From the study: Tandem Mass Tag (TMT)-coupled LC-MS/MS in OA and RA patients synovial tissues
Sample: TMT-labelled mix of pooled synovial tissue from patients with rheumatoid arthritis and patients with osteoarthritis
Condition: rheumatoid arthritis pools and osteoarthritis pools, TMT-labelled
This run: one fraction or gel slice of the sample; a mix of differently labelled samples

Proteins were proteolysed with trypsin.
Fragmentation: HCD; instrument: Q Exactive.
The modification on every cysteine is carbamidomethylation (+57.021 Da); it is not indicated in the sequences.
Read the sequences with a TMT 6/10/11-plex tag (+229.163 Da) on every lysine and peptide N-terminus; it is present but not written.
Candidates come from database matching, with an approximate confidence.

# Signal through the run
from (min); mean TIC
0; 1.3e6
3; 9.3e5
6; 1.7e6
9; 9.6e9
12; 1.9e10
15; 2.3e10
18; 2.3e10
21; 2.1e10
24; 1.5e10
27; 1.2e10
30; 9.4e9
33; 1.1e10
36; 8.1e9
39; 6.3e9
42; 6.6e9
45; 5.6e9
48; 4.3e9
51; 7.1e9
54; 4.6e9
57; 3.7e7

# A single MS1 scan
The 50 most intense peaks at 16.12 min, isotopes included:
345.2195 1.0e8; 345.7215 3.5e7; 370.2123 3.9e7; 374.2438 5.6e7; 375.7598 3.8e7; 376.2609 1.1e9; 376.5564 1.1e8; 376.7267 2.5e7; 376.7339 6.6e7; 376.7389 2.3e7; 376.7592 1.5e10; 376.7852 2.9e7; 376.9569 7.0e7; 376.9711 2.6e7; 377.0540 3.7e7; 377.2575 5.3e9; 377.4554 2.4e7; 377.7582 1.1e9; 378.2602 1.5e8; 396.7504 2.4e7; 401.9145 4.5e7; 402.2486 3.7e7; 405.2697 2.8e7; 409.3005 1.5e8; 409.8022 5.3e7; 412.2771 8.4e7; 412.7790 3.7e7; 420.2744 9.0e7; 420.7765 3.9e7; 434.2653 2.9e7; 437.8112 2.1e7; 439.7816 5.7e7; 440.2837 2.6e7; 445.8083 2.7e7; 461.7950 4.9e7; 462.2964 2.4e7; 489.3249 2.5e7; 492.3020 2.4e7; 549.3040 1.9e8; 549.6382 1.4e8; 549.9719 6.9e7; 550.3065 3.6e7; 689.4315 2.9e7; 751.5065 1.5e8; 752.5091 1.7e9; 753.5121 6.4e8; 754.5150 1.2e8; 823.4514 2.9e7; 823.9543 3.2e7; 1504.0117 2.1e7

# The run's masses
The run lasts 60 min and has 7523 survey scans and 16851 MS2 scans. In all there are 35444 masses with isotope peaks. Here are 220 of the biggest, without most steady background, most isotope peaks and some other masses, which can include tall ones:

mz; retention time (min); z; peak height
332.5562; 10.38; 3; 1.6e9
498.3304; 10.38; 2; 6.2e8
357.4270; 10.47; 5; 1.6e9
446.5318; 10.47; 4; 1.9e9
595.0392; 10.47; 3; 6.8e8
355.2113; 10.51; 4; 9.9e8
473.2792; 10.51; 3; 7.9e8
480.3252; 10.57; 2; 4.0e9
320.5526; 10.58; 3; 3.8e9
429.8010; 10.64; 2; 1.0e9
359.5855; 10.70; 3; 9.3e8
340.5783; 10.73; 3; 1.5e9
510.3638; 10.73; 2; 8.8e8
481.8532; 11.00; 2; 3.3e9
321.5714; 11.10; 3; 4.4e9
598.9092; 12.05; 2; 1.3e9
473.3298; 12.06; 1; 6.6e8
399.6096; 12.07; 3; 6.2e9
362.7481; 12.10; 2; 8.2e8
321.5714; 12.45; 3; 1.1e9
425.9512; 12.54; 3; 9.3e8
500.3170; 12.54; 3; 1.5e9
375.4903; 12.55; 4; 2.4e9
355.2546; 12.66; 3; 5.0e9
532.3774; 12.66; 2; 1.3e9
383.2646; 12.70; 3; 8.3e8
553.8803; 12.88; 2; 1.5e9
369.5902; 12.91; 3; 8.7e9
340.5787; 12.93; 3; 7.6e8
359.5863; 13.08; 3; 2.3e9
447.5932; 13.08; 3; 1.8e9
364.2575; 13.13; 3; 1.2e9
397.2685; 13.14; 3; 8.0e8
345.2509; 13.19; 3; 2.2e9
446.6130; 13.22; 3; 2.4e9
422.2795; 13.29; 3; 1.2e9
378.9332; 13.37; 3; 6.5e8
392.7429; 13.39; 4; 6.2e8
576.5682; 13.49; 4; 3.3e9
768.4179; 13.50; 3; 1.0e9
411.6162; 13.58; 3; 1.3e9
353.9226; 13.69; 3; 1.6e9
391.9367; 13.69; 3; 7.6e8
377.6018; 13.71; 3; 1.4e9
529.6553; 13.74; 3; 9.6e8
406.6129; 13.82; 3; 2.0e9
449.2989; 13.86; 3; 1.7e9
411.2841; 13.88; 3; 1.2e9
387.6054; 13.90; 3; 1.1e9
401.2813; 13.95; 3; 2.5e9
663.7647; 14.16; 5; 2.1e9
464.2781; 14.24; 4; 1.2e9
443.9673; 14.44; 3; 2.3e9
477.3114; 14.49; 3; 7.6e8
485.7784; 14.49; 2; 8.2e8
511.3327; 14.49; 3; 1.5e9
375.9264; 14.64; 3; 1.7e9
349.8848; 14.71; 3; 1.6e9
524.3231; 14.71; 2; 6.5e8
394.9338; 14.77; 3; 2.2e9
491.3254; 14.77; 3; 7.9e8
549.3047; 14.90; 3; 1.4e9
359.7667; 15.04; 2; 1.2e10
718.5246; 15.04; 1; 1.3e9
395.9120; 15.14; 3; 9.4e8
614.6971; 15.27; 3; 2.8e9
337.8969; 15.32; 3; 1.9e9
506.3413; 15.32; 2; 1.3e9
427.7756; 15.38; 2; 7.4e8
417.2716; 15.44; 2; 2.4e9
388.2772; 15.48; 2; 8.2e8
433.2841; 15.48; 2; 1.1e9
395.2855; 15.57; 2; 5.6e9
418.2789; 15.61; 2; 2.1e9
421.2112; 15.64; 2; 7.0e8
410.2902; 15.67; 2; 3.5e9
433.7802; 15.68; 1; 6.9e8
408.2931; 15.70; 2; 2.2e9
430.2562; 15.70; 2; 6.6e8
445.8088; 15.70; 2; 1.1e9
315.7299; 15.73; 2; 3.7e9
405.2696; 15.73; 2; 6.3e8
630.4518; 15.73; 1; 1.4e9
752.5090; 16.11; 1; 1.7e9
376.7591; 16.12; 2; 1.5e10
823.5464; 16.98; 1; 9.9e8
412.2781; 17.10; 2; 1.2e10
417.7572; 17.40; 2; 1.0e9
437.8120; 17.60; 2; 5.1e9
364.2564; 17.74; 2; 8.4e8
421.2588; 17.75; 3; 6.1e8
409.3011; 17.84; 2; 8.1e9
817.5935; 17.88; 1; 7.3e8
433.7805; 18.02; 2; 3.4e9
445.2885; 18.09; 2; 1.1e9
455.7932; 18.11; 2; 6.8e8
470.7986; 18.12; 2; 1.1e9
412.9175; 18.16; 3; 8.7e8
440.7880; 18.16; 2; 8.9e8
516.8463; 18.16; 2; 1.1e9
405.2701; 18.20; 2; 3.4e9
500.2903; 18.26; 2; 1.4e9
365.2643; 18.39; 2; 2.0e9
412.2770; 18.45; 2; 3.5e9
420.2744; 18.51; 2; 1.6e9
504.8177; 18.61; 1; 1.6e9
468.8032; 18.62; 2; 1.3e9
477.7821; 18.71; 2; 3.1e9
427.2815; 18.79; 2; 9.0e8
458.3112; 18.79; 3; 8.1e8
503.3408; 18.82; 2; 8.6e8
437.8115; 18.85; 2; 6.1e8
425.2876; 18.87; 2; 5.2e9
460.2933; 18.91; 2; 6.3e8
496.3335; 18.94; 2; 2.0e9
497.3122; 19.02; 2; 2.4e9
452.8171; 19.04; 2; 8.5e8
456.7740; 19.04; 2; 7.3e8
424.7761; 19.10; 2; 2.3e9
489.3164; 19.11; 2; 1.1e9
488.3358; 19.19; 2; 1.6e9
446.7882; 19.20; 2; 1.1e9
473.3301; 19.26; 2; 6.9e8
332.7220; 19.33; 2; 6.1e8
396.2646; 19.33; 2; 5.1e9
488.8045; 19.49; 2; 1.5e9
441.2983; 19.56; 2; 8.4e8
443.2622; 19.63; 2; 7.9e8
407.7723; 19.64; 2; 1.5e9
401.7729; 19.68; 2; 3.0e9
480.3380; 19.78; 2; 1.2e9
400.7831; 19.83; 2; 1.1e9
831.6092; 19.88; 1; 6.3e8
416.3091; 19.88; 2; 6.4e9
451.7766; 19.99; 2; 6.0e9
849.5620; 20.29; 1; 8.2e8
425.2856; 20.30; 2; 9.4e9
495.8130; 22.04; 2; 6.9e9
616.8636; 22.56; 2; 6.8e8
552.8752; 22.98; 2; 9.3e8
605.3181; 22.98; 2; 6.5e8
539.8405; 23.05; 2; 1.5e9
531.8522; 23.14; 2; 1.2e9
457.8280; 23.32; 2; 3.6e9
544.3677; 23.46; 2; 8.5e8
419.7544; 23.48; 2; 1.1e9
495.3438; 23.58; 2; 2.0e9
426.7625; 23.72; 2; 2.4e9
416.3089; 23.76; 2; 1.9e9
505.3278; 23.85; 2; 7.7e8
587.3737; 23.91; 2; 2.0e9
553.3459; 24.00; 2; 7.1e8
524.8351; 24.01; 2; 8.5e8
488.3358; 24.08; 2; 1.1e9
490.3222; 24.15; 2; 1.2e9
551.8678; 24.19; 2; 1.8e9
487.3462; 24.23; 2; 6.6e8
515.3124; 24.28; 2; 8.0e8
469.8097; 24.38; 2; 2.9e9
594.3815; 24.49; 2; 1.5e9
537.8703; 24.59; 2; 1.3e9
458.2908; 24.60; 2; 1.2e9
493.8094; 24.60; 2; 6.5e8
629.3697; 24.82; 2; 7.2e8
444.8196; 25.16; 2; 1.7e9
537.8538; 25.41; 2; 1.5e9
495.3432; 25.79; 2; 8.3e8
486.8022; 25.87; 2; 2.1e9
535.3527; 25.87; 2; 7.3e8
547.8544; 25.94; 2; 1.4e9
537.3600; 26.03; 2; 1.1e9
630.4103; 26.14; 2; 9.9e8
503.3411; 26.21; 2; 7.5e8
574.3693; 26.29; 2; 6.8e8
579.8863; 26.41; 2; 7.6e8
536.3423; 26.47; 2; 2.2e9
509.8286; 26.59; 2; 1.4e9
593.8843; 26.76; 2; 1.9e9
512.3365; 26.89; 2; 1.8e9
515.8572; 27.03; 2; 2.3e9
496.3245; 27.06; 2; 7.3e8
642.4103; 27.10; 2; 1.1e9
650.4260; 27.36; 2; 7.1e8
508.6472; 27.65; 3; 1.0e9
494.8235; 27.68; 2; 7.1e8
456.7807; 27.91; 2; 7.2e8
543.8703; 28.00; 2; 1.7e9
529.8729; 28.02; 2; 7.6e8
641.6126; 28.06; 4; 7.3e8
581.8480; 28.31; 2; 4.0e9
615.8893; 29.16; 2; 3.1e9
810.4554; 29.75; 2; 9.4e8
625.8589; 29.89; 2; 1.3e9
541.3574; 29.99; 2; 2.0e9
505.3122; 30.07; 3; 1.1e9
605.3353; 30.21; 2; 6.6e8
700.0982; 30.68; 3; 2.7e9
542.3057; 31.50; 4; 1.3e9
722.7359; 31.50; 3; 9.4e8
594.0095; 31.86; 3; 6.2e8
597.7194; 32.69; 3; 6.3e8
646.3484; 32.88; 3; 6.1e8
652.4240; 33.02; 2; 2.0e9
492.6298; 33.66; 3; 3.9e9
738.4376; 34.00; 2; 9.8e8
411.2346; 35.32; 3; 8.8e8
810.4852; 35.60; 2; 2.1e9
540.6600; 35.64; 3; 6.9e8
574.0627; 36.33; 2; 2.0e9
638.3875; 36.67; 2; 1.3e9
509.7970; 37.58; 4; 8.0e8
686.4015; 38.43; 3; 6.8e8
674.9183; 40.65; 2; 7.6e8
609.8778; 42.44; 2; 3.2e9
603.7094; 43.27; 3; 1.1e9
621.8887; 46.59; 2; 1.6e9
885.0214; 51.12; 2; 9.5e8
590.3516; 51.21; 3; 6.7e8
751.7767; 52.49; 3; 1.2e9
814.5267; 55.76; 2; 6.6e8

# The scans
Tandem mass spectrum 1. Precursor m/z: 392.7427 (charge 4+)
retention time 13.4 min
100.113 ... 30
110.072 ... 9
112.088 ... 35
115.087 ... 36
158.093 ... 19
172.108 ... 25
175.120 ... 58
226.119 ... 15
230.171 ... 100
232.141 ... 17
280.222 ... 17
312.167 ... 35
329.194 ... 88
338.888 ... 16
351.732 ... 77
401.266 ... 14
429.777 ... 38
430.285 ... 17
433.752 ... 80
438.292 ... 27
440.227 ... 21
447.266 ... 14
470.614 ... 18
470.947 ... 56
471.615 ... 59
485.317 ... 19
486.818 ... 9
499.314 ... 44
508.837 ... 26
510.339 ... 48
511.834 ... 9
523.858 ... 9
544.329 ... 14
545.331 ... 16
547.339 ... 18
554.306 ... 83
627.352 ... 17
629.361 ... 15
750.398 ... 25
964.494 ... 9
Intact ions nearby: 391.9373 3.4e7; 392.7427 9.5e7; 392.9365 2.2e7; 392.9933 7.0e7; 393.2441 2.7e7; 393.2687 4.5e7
Plausible peptides:
1. KDVGRPQPGR [99%]
Protein: Transgelin-2 (TAGLN2, P37802)
Fragment matches:
y1: 175.120
y2: 232.141
y3: 329.194
y5: 554.306
y8++: 433.752
b2++: 351.732
b3++: 401.266
b4++: 429.777
b5+++: 338.888
y1-NH3: 158.093
y3-NH3: 312.167
y4-NH3: 440.227
y7-NH3: 750.398
y9-NH3: 964.494
b5-NH3++: 499.314
PQ internal: 226.119
R-NH3 immonium: 112.088
intact tag: 230.171

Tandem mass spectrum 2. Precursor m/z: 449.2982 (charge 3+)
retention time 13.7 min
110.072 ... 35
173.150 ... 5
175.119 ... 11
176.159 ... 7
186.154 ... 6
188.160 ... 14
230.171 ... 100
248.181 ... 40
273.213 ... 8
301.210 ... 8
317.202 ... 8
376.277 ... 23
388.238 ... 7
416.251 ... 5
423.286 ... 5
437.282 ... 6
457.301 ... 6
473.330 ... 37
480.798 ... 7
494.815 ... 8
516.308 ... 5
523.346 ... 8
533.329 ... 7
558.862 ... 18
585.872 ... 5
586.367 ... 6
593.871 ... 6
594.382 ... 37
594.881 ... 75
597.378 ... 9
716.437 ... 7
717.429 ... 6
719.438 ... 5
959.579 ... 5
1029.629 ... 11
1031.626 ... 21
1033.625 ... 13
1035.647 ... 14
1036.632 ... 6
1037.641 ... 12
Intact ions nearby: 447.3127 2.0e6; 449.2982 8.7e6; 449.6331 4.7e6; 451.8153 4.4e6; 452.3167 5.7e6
Plausible peptides:
1. AGGTKPK [98%]
Protein: Histone H1.2 (H1-2, P16403)
Fragment matches:
y1: 376.277
y2: 473.330
y6++: 523.346
b1: 301.210
b4: 516.308
b5++: 437.282
a1: 273.213
intact tag: 230.171

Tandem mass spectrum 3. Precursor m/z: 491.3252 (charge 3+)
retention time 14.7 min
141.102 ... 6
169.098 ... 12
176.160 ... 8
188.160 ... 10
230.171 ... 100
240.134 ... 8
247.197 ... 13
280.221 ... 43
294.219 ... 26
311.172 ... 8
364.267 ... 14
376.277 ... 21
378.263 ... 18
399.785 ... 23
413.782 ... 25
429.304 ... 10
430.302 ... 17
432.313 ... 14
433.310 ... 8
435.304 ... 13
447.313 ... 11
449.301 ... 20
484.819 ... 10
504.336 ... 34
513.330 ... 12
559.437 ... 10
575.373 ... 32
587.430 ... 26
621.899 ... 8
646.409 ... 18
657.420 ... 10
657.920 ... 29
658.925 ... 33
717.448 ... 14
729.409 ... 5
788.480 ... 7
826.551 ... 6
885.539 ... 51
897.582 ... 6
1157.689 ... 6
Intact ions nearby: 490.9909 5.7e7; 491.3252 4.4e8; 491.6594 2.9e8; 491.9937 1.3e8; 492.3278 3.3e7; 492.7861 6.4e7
Plausible peptides:
1. KPAAAAGAK [99%]
Protein: Histone H1.4 (H1-4, P10412)
Fragment matches:
y1: 376.277
y2: 447.313
y3: 504.336
y4: 575.373
y5: 646.409
y6: 717.448
y7: 788.480
y8: 885.539
b1: 587.430
b1++: 294.219
b3++: 378.263
b4: 826.551
b4++: 413.782
b5++: 449.301
b6++: 484.819
b7++: 513.330
y2-H2O: 429.304
a1: 559.437
PA-CO internal: 141.102
PA internal: 169.098
PAA internal: 240.134
PAAA internal: 311.172
intact tag: 230.171

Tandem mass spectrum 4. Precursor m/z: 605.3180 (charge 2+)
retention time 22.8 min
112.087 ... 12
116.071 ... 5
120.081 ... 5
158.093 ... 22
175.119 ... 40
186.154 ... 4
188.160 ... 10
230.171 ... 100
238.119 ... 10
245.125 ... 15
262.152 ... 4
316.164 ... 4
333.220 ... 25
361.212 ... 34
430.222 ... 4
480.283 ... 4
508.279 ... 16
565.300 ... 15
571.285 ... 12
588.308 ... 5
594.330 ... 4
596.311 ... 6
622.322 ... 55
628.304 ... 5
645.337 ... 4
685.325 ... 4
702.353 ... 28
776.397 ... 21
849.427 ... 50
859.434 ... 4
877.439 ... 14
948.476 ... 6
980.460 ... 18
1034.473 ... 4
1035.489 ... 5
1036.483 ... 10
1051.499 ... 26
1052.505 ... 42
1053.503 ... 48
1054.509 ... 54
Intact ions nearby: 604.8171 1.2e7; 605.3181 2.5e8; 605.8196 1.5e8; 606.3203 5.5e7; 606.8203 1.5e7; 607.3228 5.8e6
Plausible peptides:
1. MFGGPGTASR [99%]
Protein: Vimentin (VIM, P08670)
Fragment matches:
y1: 175.119
y2: 262.152
y6: 588.308
y7: 645.337
y8: 702.353
y9: 849.427
b1: 361.212
b2: 508.279
b3: 565.300
b4: 622.322
b6: 776.397
b7: 877.439
b8: 948.476
y1-NH3: 158.093
y2-NH3: 245.125
y3-NH3: 316.164
y6-NH3: 571.285
y7-NH3: 628.304
y8-NH3: 685.325
b7-H2O: 859.434
a1: 333.220
a2: 480.283
a4: 594.330
precursor-H2O++: 596.311
R-NH3 immonium: 112.087
F immonium: 120.081
intact tag: 230.171

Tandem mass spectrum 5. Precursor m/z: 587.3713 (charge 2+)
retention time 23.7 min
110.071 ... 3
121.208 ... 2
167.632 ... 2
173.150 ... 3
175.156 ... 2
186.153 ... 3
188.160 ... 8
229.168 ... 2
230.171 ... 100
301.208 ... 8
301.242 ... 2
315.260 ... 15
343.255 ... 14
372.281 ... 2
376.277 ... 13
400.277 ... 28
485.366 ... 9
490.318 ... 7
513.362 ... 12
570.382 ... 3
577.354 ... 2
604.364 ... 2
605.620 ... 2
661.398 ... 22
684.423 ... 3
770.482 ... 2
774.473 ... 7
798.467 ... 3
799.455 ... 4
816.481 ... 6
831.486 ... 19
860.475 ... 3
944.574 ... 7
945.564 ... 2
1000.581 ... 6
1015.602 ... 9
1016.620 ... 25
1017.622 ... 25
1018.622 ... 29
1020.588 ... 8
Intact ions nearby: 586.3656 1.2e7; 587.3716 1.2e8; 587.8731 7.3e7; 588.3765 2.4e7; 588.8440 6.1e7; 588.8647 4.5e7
Plausible peptides:
1. LGLGNNK [99%]
Protein: Asporin (ASPN, Q9BXN1)
Fragment matches:
y1: 376.277
y2: 490.318
y3: 604.364
y5: 774.473
y6: 831.486
b1: 343.255
b2: 400.277
b3: 513.362
b4: 570.382
b5: 684.423
b6: 798.467
a1: 315.260
a2: 372.281
a3: 485.366
intact tag: 230.171

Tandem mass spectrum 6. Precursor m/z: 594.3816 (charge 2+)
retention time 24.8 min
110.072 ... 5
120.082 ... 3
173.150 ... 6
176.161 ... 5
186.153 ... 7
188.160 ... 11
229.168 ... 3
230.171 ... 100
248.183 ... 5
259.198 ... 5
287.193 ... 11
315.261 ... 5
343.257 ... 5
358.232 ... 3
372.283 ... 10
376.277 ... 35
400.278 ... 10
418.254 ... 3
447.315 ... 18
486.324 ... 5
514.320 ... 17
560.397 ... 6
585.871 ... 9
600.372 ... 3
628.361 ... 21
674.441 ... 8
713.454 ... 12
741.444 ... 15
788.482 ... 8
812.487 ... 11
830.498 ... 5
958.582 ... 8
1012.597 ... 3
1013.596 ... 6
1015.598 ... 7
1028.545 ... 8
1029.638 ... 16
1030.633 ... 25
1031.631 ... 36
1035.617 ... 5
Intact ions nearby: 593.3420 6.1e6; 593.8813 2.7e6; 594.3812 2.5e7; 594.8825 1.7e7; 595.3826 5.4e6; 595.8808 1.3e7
Plausible peptides:
1. GLNNLAK [99%]
Protein: Decorin (DCN, P07585)
Fragment matches:
y1: 376.277
y2: 447.315
y3: 560.397
y4: 674.441
y5: 788.482
b1: 287.193
b2: 400.278
b3: 514.320
b4: 628.361
b5: 741.444
b6: 812.487
a1: 259.198
a2: 372.283
a3: 486.324
a4: 600.372
a5: 713.454
precursor-NH3++: 585.871
intact tag: 230.171

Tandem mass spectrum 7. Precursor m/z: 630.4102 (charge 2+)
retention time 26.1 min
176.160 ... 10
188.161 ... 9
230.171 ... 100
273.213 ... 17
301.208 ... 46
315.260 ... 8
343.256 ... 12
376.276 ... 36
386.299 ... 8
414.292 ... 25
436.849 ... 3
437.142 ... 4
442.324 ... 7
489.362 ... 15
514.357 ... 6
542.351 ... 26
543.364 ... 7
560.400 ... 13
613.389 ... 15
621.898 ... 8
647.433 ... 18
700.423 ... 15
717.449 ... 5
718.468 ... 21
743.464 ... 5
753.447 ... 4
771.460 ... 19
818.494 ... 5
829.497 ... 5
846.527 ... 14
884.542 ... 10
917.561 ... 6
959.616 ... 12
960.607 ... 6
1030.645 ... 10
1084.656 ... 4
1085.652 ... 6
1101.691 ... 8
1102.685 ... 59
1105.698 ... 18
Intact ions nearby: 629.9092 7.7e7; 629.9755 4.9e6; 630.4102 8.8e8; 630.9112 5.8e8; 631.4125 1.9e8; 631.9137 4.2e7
Plausible peptides:
1. ALQASALK [99%]
Protein: Fructose-bisphosphate aldolase A (ALDOA, P04075)
Fragment matches:
y1: 376.276
y2: 489.362
y3: 560.400
y4: 647.433
y5: 718.468
y6: 846.527
y7: 959.616
b1: 301.208
b2: 414.292
b3: 542.351
b4: 613.389
b5: 700.423
b6: 771.460
b7: 884.542
y6-NH3: 829.497
b6-H2O: 753.447
a1: 273.213
a2: 386.299
a3: 514.357
a6: 743.464
precursor-NH3++: 621.898
intact tag: 230.171

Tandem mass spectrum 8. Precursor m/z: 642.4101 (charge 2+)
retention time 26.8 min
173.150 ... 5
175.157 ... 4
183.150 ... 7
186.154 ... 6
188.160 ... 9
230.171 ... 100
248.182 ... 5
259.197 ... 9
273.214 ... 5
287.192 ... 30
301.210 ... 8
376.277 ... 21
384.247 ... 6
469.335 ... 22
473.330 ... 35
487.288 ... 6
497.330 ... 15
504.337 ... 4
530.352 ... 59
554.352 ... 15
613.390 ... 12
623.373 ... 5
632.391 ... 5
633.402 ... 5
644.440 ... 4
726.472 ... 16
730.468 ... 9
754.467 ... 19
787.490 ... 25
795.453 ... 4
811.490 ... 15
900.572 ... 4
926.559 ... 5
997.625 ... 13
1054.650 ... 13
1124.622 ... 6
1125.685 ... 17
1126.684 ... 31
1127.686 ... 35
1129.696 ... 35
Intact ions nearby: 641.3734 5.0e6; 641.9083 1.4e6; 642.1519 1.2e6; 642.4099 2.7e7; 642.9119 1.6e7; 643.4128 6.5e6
Plausible peptides:
1. GPIGSIGPK [99%]
Protein: Collagen alpha-3(VI) chain (COL6A3, P12111)
Fragment matches:
y1: 376.277
y2: 473.330
y3: 530.352
y5: 730.468
y6: 787.490
y7: 900.572
y8: 997.625
b1: 287.192
b2: 384.247
b3: 497.330
b4: 554.352
b6: 754.467
b7: 811.490
b5-H2O: 623.373
a1: 259.197
a3: 469.335
a6: 726.472
precursor-H2O++: 633.402
intact tag: 230.171

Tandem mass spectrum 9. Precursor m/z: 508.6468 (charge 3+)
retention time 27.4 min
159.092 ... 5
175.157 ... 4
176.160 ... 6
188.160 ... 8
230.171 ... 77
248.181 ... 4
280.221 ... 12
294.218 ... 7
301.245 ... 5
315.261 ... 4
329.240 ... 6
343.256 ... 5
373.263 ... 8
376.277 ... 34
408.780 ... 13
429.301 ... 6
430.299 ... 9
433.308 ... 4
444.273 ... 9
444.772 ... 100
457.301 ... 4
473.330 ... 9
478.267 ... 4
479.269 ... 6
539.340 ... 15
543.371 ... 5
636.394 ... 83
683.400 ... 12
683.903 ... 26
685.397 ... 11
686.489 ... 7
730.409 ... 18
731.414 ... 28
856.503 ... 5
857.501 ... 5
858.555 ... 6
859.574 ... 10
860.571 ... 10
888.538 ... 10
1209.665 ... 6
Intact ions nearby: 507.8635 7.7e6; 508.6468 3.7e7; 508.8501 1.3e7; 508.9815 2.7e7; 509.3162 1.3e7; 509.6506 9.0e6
Plausible peptides:
1. VVEFLAM(ox)LK [70%]
Protein: Melanoma-associated antigen C1 (MAGEC1, O60732), if the peptide is right
Fragment matches:
y1: 376.277
y3: 636.394
b1: 329.240
b6: 888.538
b3-H2O: 539.340
a1: 301.245
intact tag: 230.171

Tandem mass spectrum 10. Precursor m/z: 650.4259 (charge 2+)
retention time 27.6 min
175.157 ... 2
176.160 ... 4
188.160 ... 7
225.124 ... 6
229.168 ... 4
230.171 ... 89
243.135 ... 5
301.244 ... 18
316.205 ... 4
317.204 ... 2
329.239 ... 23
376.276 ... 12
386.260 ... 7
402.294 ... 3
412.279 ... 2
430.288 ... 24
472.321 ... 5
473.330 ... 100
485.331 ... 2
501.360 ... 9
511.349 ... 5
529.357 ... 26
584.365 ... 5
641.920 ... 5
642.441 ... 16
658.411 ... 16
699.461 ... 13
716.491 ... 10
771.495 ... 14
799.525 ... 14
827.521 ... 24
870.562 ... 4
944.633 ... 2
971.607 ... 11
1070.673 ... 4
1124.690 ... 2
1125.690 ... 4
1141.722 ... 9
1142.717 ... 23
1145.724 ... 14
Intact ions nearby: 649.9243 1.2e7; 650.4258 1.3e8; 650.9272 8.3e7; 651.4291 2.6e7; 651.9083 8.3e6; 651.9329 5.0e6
Plausible peptides:
1. VTVLGQPK [99%]
Protein: Immunoglobulin lambda-1 light chain (P0DOX8) (or a close relative)
Fragment matches:
y1: 376.276
y2: 473.330
y4: 658.411
y5: 771.495
y6: 870.562
y7: 971.607
b1: 329.239
b2: 430.288
b3: 529.357
b4: 642.441
b5: 699.461
b6: 827.521
y3-NH3: 584.365
b2-H2O: 412.279
b3-H2O: 511.349
a1: 301.244
a2: 402.294
a3: 501.360
a6: 799.525
intact tag: 230.171

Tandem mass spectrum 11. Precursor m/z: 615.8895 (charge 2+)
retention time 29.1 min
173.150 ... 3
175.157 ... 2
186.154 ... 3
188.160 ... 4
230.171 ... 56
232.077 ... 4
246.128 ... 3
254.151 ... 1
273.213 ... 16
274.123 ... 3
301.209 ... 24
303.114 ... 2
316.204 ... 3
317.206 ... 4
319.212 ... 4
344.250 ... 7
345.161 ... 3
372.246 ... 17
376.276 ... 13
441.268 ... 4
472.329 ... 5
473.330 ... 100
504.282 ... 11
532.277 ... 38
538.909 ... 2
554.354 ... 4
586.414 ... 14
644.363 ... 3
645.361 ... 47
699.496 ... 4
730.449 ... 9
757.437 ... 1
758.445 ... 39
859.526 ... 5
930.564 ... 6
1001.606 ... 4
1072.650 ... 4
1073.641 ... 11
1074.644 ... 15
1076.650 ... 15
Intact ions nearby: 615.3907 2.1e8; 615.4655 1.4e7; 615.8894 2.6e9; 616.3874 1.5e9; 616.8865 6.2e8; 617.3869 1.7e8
Plausible peptides:
1. AACLLPK [99%]
Protein: Albumin (ALB, P02768)
Fragment matches:
y1: 376.276
y2: 473.330
y3: 586.414
y4: 699.496
y5: 859.526
y6: 930.564
b1: 301.209
b2: 372.246
b3: 532.277
b4: 645.361
b5: 758.445
a1: 273.213
a2: 344.250
a3: 504.282
a5: 730.449
AC internal: 232.077
CL-CO internal: 246.128
CL internal: 274.123
ACL internal: 345.161
intact tag: 230.171

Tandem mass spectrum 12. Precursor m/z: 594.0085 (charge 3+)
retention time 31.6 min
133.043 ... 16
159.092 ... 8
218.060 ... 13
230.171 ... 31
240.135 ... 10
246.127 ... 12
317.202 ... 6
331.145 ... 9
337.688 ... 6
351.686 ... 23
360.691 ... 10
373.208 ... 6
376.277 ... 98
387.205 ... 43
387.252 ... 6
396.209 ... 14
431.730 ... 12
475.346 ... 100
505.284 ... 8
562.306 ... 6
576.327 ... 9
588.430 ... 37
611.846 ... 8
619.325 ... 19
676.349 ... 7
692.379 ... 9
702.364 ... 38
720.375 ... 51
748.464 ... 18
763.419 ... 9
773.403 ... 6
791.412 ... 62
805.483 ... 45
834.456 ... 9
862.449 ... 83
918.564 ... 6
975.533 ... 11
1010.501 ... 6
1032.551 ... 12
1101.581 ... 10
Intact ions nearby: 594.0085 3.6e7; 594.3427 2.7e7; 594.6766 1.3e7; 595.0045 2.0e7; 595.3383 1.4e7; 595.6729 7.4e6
Plausible peptides:
1. STSGGTAALGCLVK [99%]
Protein: Immunoglobulin gamma-1 heavy chain (P0DOX5) (or a close relative)
Fragment matches:
y1: 376.277
y2: 475.346
y3: 588.430
y4: 748.464
y5: 805.483
y6: 918.564
b1: 317.202
b3: 505.284
b4: 562.306
b5: 619.325
b6: 720.375
b7: 791.412
b8: 862.449
b9: 975.533
b10: 1032.551
b6-H2O: 702.364
b7-H2O: 773.403
a6: 692.379
a7: 763.419
a8: 834.456
GC internal: 218.060
LGC internal: 331.145
C(cam) immonium: 133.043
intact tag: 230.171

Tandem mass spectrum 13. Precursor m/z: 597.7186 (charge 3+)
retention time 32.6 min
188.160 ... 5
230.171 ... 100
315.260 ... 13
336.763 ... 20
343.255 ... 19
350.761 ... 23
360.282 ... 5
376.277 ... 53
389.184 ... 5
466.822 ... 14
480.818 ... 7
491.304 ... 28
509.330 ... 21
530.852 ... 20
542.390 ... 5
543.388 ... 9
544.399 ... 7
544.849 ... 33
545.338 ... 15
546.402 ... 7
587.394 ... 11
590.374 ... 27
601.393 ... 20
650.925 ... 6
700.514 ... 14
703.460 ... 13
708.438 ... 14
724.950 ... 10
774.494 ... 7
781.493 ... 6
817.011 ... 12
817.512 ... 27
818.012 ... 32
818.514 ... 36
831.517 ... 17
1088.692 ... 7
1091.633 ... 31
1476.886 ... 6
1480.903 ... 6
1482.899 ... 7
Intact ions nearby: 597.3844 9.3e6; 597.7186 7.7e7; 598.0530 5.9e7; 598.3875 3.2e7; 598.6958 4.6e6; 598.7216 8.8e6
Plausible peptides:
1. LKPYGALVDK [99%]
Protein: Collagen alpha-1(VI) chain (COL6A1, P12109)
Fragment matches:
y1: 376.277
y2: 491.304
y3: 590.374
y4: 703.460
y5: 774.494
y6: 831.517
y8: 1091.633
y9++: 724.950
b1: 343.255
b2: 700.514
b2++: 350.761
b4++: 480.818
b5++: 509.330
b6: 1088.692
b6++: 544.849
b7++: 601.393
b8++: 650.925
b9++: 708.438
a1: 315.260
PYGA internal: 389.184
intact tag: 230.171

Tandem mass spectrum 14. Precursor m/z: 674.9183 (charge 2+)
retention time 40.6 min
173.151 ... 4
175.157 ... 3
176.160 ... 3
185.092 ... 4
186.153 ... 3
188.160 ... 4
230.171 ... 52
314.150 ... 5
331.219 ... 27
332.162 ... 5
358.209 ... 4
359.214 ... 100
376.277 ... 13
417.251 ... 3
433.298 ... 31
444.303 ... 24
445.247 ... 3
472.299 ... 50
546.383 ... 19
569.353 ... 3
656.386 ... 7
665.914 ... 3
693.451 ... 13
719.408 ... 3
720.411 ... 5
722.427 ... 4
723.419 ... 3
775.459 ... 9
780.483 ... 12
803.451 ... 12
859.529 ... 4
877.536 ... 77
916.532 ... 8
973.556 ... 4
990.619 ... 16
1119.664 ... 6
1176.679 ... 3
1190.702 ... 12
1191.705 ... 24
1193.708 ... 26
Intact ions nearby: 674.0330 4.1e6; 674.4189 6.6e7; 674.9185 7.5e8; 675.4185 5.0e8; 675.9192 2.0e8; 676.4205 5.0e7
Plausible peptides:
1. ELPSFLGK [99%]
Protein: Protein S100-A4 (S100A4, P26447)
Fragment matches:
y1: 376.277
y2: 433.298
y3: 546.383
y4: 693.451
y5: 780.483
y6: 877.536
y7: 990.619
b1: 359.214
b2: 472.299
b3: 569.353
b4: 656.386
b5: 803.451
b6: 916.532
b7: 973.556
y6-H2O: 859.529
a1: 331.219
a2: 444.303
a5: 775.459
precursor-H2O++: 665.914
PS internal: 185.092
PSF-H2O internal: 314.150
PSF internal: 332.162
LPSF internal: 445.247
intact tag: 230.171

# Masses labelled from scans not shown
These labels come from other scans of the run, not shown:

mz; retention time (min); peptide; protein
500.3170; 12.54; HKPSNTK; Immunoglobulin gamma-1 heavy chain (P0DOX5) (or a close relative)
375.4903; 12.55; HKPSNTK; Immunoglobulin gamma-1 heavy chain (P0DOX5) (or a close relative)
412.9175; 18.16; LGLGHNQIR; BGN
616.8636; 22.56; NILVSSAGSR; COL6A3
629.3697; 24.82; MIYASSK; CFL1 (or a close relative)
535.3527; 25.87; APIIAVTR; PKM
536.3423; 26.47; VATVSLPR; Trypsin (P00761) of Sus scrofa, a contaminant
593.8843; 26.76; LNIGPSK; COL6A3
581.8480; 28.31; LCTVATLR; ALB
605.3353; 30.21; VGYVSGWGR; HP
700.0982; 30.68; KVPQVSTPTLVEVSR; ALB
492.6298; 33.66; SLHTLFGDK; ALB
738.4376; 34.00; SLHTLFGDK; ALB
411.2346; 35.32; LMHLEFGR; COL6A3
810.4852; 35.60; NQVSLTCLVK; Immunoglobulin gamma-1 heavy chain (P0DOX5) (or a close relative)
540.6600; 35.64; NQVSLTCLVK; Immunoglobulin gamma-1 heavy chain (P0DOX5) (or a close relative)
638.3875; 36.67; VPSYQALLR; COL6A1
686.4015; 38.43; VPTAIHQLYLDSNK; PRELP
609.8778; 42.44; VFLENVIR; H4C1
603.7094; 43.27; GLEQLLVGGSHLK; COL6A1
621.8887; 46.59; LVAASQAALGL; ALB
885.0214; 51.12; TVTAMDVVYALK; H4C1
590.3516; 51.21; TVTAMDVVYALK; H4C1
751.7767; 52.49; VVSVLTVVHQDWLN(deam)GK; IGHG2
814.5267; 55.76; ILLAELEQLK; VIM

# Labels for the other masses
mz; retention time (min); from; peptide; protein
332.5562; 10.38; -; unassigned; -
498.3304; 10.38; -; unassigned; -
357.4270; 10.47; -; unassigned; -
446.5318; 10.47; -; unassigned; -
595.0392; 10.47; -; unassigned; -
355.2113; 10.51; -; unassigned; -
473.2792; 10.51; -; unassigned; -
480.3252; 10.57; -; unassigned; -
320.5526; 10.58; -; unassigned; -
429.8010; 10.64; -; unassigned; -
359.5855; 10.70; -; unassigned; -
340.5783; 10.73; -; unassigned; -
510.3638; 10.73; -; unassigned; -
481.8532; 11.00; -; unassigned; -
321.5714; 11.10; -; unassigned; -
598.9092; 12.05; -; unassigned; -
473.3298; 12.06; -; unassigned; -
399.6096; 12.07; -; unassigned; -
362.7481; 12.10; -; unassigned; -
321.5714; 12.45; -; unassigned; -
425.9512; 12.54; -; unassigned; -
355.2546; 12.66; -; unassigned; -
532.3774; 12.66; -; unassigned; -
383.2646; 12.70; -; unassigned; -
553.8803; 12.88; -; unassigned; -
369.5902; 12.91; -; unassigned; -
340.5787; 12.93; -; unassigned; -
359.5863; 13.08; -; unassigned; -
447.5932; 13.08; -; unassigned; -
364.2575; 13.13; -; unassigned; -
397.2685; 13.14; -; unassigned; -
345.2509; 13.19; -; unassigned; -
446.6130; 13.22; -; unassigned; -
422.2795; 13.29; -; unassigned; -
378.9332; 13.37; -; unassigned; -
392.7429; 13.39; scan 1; KDVGRPQPGR; TAGLN2
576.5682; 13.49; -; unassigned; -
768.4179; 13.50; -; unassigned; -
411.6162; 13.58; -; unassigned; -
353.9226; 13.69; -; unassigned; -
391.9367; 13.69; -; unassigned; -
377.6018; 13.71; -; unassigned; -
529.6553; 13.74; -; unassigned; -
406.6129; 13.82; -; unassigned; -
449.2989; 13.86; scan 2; AGGTKPK; H1-2
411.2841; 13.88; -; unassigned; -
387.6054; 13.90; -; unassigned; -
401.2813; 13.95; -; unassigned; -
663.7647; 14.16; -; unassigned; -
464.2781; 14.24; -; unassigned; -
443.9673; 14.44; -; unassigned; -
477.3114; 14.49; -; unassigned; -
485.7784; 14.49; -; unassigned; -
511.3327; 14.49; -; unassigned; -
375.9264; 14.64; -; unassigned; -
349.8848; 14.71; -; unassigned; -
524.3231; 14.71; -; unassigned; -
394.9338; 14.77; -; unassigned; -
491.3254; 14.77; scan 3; KPAAAAGAK; H1-4
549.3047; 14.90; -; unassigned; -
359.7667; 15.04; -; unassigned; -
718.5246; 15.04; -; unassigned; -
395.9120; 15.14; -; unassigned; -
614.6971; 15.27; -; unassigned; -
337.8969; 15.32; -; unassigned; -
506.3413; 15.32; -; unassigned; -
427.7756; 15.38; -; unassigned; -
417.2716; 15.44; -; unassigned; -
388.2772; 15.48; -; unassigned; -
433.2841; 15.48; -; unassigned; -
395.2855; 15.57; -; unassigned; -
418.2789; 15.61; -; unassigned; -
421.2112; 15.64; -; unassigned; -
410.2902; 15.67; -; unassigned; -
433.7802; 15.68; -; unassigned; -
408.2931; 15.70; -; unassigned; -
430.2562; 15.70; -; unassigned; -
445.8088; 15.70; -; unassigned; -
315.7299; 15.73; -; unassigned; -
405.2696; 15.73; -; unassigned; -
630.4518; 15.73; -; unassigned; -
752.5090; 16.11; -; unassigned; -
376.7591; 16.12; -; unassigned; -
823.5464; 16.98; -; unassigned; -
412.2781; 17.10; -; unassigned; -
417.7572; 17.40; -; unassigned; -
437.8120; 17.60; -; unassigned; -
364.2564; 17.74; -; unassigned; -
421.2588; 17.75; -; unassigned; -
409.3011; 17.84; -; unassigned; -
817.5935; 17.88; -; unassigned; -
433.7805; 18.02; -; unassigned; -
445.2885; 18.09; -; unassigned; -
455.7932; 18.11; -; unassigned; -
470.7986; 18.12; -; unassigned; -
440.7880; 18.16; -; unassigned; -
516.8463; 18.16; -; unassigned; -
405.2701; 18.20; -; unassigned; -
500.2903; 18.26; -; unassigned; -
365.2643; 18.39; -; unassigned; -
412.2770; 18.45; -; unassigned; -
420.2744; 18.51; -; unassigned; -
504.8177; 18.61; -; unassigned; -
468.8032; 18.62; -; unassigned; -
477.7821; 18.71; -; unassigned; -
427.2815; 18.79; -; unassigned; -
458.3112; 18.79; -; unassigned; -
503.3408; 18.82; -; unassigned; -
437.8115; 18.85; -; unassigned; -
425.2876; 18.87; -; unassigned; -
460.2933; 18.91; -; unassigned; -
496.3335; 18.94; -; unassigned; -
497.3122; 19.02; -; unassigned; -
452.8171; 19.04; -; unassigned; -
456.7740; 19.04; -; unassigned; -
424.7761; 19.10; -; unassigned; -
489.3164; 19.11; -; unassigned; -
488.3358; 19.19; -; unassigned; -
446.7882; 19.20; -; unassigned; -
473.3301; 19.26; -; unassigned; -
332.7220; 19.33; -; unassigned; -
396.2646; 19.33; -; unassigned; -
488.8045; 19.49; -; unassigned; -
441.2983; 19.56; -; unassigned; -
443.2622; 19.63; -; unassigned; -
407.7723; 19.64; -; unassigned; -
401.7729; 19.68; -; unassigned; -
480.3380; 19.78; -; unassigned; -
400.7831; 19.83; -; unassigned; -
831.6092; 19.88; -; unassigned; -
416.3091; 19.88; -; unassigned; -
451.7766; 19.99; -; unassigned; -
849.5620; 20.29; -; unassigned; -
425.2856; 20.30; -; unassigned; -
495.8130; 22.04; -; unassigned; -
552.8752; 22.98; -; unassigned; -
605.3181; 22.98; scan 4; MFGGPGTASR; VIM
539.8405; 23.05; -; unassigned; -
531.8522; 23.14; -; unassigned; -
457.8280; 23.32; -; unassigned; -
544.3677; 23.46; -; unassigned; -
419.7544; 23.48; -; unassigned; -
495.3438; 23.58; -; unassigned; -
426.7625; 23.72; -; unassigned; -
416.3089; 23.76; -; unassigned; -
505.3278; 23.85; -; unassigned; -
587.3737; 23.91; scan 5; LGLGNNK; ASPN
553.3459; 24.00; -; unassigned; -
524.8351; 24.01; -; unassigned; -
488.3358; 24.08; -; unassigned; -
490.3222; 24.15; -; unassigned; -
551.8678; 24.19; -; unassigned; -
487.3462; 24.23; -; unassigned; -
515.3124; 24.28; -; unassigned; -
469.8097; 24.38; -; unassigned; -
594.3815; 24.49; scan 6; GLNNLAK; DCN
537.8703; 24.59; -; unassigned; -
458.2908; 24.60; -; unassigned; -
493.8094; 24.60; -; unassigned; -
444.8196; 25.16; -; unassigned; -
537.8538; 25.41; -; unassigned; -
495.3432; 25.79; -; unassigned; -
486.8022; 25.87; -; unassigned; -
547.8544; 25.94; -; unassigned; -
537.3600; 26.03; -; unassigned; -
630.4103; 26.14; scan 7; ALQASALK; ALDOA
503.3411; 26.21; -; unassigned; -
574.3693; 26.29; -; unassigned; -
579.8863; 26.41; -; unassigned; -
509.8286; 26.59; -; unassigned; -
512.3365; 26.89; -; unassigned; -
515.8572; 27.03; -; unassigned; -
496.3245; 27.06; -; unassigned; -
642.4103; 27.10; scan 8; GPIGSIGPK; COL6A3
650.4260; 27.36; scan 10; VTVLGQPK; Immunoglobulin lambda-1 light chain (P0DOX8) (or a close relative)
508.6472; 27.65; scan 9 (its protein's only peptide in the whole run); VVEFLAM(ox)LK (uncertain); MAGEC1, if the peptide is right (rests on one peptide)
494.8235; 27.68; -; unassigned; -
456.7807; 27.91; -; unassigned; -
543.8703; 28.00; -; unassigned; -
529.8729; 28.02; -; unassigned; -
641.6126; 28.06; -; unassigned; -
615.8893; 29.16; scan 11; AACLLPK; ALB
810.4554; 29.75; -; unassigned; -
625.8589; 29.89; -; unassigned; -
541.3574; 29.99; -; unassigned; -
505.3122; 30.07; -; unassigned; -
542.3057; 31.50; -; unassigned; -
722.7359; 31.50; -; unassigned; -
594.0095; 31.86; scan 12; STSGGTAALGCLVK; Immunoglobulin gamma-1 heavy chain (P0DOX5) (or a close relative)
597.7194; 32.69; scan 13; LKPYGALVDK; COL6A1
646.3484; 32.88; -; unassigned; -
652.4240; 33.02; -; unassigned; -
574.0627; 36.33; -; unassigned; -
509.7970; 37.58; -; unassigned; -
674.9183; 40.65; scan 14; ELPSFLGK; S100A4

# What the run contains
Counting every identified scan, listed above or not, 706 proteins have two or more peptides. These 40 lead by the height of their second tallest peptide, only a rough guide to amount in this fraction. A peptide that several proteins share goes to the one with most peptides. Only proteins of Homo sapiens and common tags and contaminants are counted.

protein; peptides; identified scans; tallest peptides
Albumin (ALB, P02768); 42; 124; 4.0e9 3.9e9 3.1e9
Immunoglobulin gamma-1 heavy chain (P0DOX5); 17; 32; 2.4e9 2.1e9 6.2e8
Collagen alpha-3(VI) chain (COL6A3, P12111); 39; 83; 1.9e9 1.1e9 8.8e8
Collagen alpha-1(VI) chain (COL6A1, P12109); 13; 23; 1.3e9 1.1e9 6.3e8
Histone H4 (H4C1, P62805); 3; 22; 3.2e9 9.5e8 2.5e8
Prolargin (PRELP, P51888); 14; 25; 9.8e8 6.8e8 4.3e8
Vimentin (VIM, P08670); 7; 9; 6.6e8 6.5e8 8.9e7
Histone H2B type 1-K (H2BC12, O60814) (or a close relative); 6; 25; 3.1e9 4.6e8 1.1e8
Histone H2A type 1-C (H2AC6, Q93077) (or a close relative); 4; 9; 6.0e8 4.6e8 2.5e8
Fibrinogen gamma chain (FGG, P02679); 9; 13; 3.8e8 3.5e8 1.0e7
Alpha-1-antitrypsin (SERPINA1, P01009); 8; 13; 5.0e8 3.3e8 7.8e7
Alpha-2-macroglobulin (A2M, P01023); 16; 22; 5.5e8 3.2e8 1.9e8
Annexin A2 (ANXA2, P07355); 6; 11; 3.3e8 3.1e8 1.2e8
Fructose-bisphosphate aldolase A (ALDOA, P04075); 5; 7; 9.9e8 3.0e8 1.1e8
Collagen alpha-2(VI) chain (COL6A2, P12110); 9; 24; 3.0e8 2.7e8 6.8e7
Immunoglobulin heavy constant mu (IGHM, P01871) (or a close relative); 7; 14; 3.3e8 2.6e8 2.2e8
Histone H1.4 (H1-4, P10412); 7; 11; 7.9e8 2.5e8 2.1e8
Immunoglobulin lambda-1 light chain (P0DOX8) (or a close relative); 3; 8; 7.1e8 2.4e8 2.3e8
Haptoglobin (HP, P00738); 9; 10; 6.6e8 2.3e8 1.3e8
Cofilin-1 (CFL1, P23528); 4; 10; 7.2e8 2.3e8 2.6e7
Fibronectin (FN1, P02751); 19; 28; 3.4e8 2.1e8 9.3e7
Alpha-enolase (ENO1, P06733); 5; 14; 2.2e8 2.1e8 5.2e7
Heat shock protein HSP 90-alpha (HSP90AA1, P07900) (or a close relative); 6; 12; 3.5e8 2.0e8 1.9e8
Coagulation factor XIII A chain (F13A1, P00488); 8; 20; 2.1e8 1.8e8 1.7e8
Glyceraldehyde-3-phosphate dehydrogenase (GAPDH, P04406); 8; 17; 3.2e8 1.6e8 1.6e8
Biglycan (BGN, P21810); 6; 15; 8.7e8 1.6e8 1.1e7
Immunoglobulin heavy constant alpha 1 (IGHA1, P01876); 10; 14; 2.3e8 1.6e8 1.5e8
Prelamin-A/C (LMNA, P02545); 5; 9; 1.9e8 1.6e8 1.4e7
Heterochromatin protein 1-binding protein 3 (HP1BP3, Q5SSJ5); 5; 6; 3.0e8 1.6e8 9.3e7
Tenascin (TNC, P24821); 8; 15; 2.3e8 1.5e8 3.8e7
Histone H1.2 (H1-2, P16403); 4; 5; 1.7e9 1.5e8 1.6e7
Phosphoglycerate kinase 1 (PGK1, P00558); 5; 7; 2.5e8 1.4e8 5.8e6
Collagen alpha-1(III) chain (COL3A1, P02461); 3; 8; 1.4e8 1.3e8 6.8e6
Peroxiredoxin-2 (PRDX2, P32119); 3; 5; 2.6e8 1.3e8 2.4e7
Ras GTPase-activating-like protein IQGAP1 (IQGAP1, P46940); 11; 16; 1.4e8 1.2e8 5.8e7
Immunoglobulin heavy constant gamma 2 (IGHG2, P01859); 5; 16; 1.2e9 1.2e8 8.5e6
Peroxiredoxin-1 (PRDX1, Q06830); 3; 5; 4.3e8 1.2e8 6.5e6
Filamin-A (FLNA, P21333); 16; 21; 1.4e8 1.1e8 6.7e7
Tubulin alpha-1B chain (TUBA1B, P68363) (or a close relative); 9; 14; 3.2e8 1.1e8 2.3e7
Elongation factor 1-alpha 1 (EEF1A1, P68104) (or a close relative); 9; 11; 2.3e8 1.1e8 1.4e7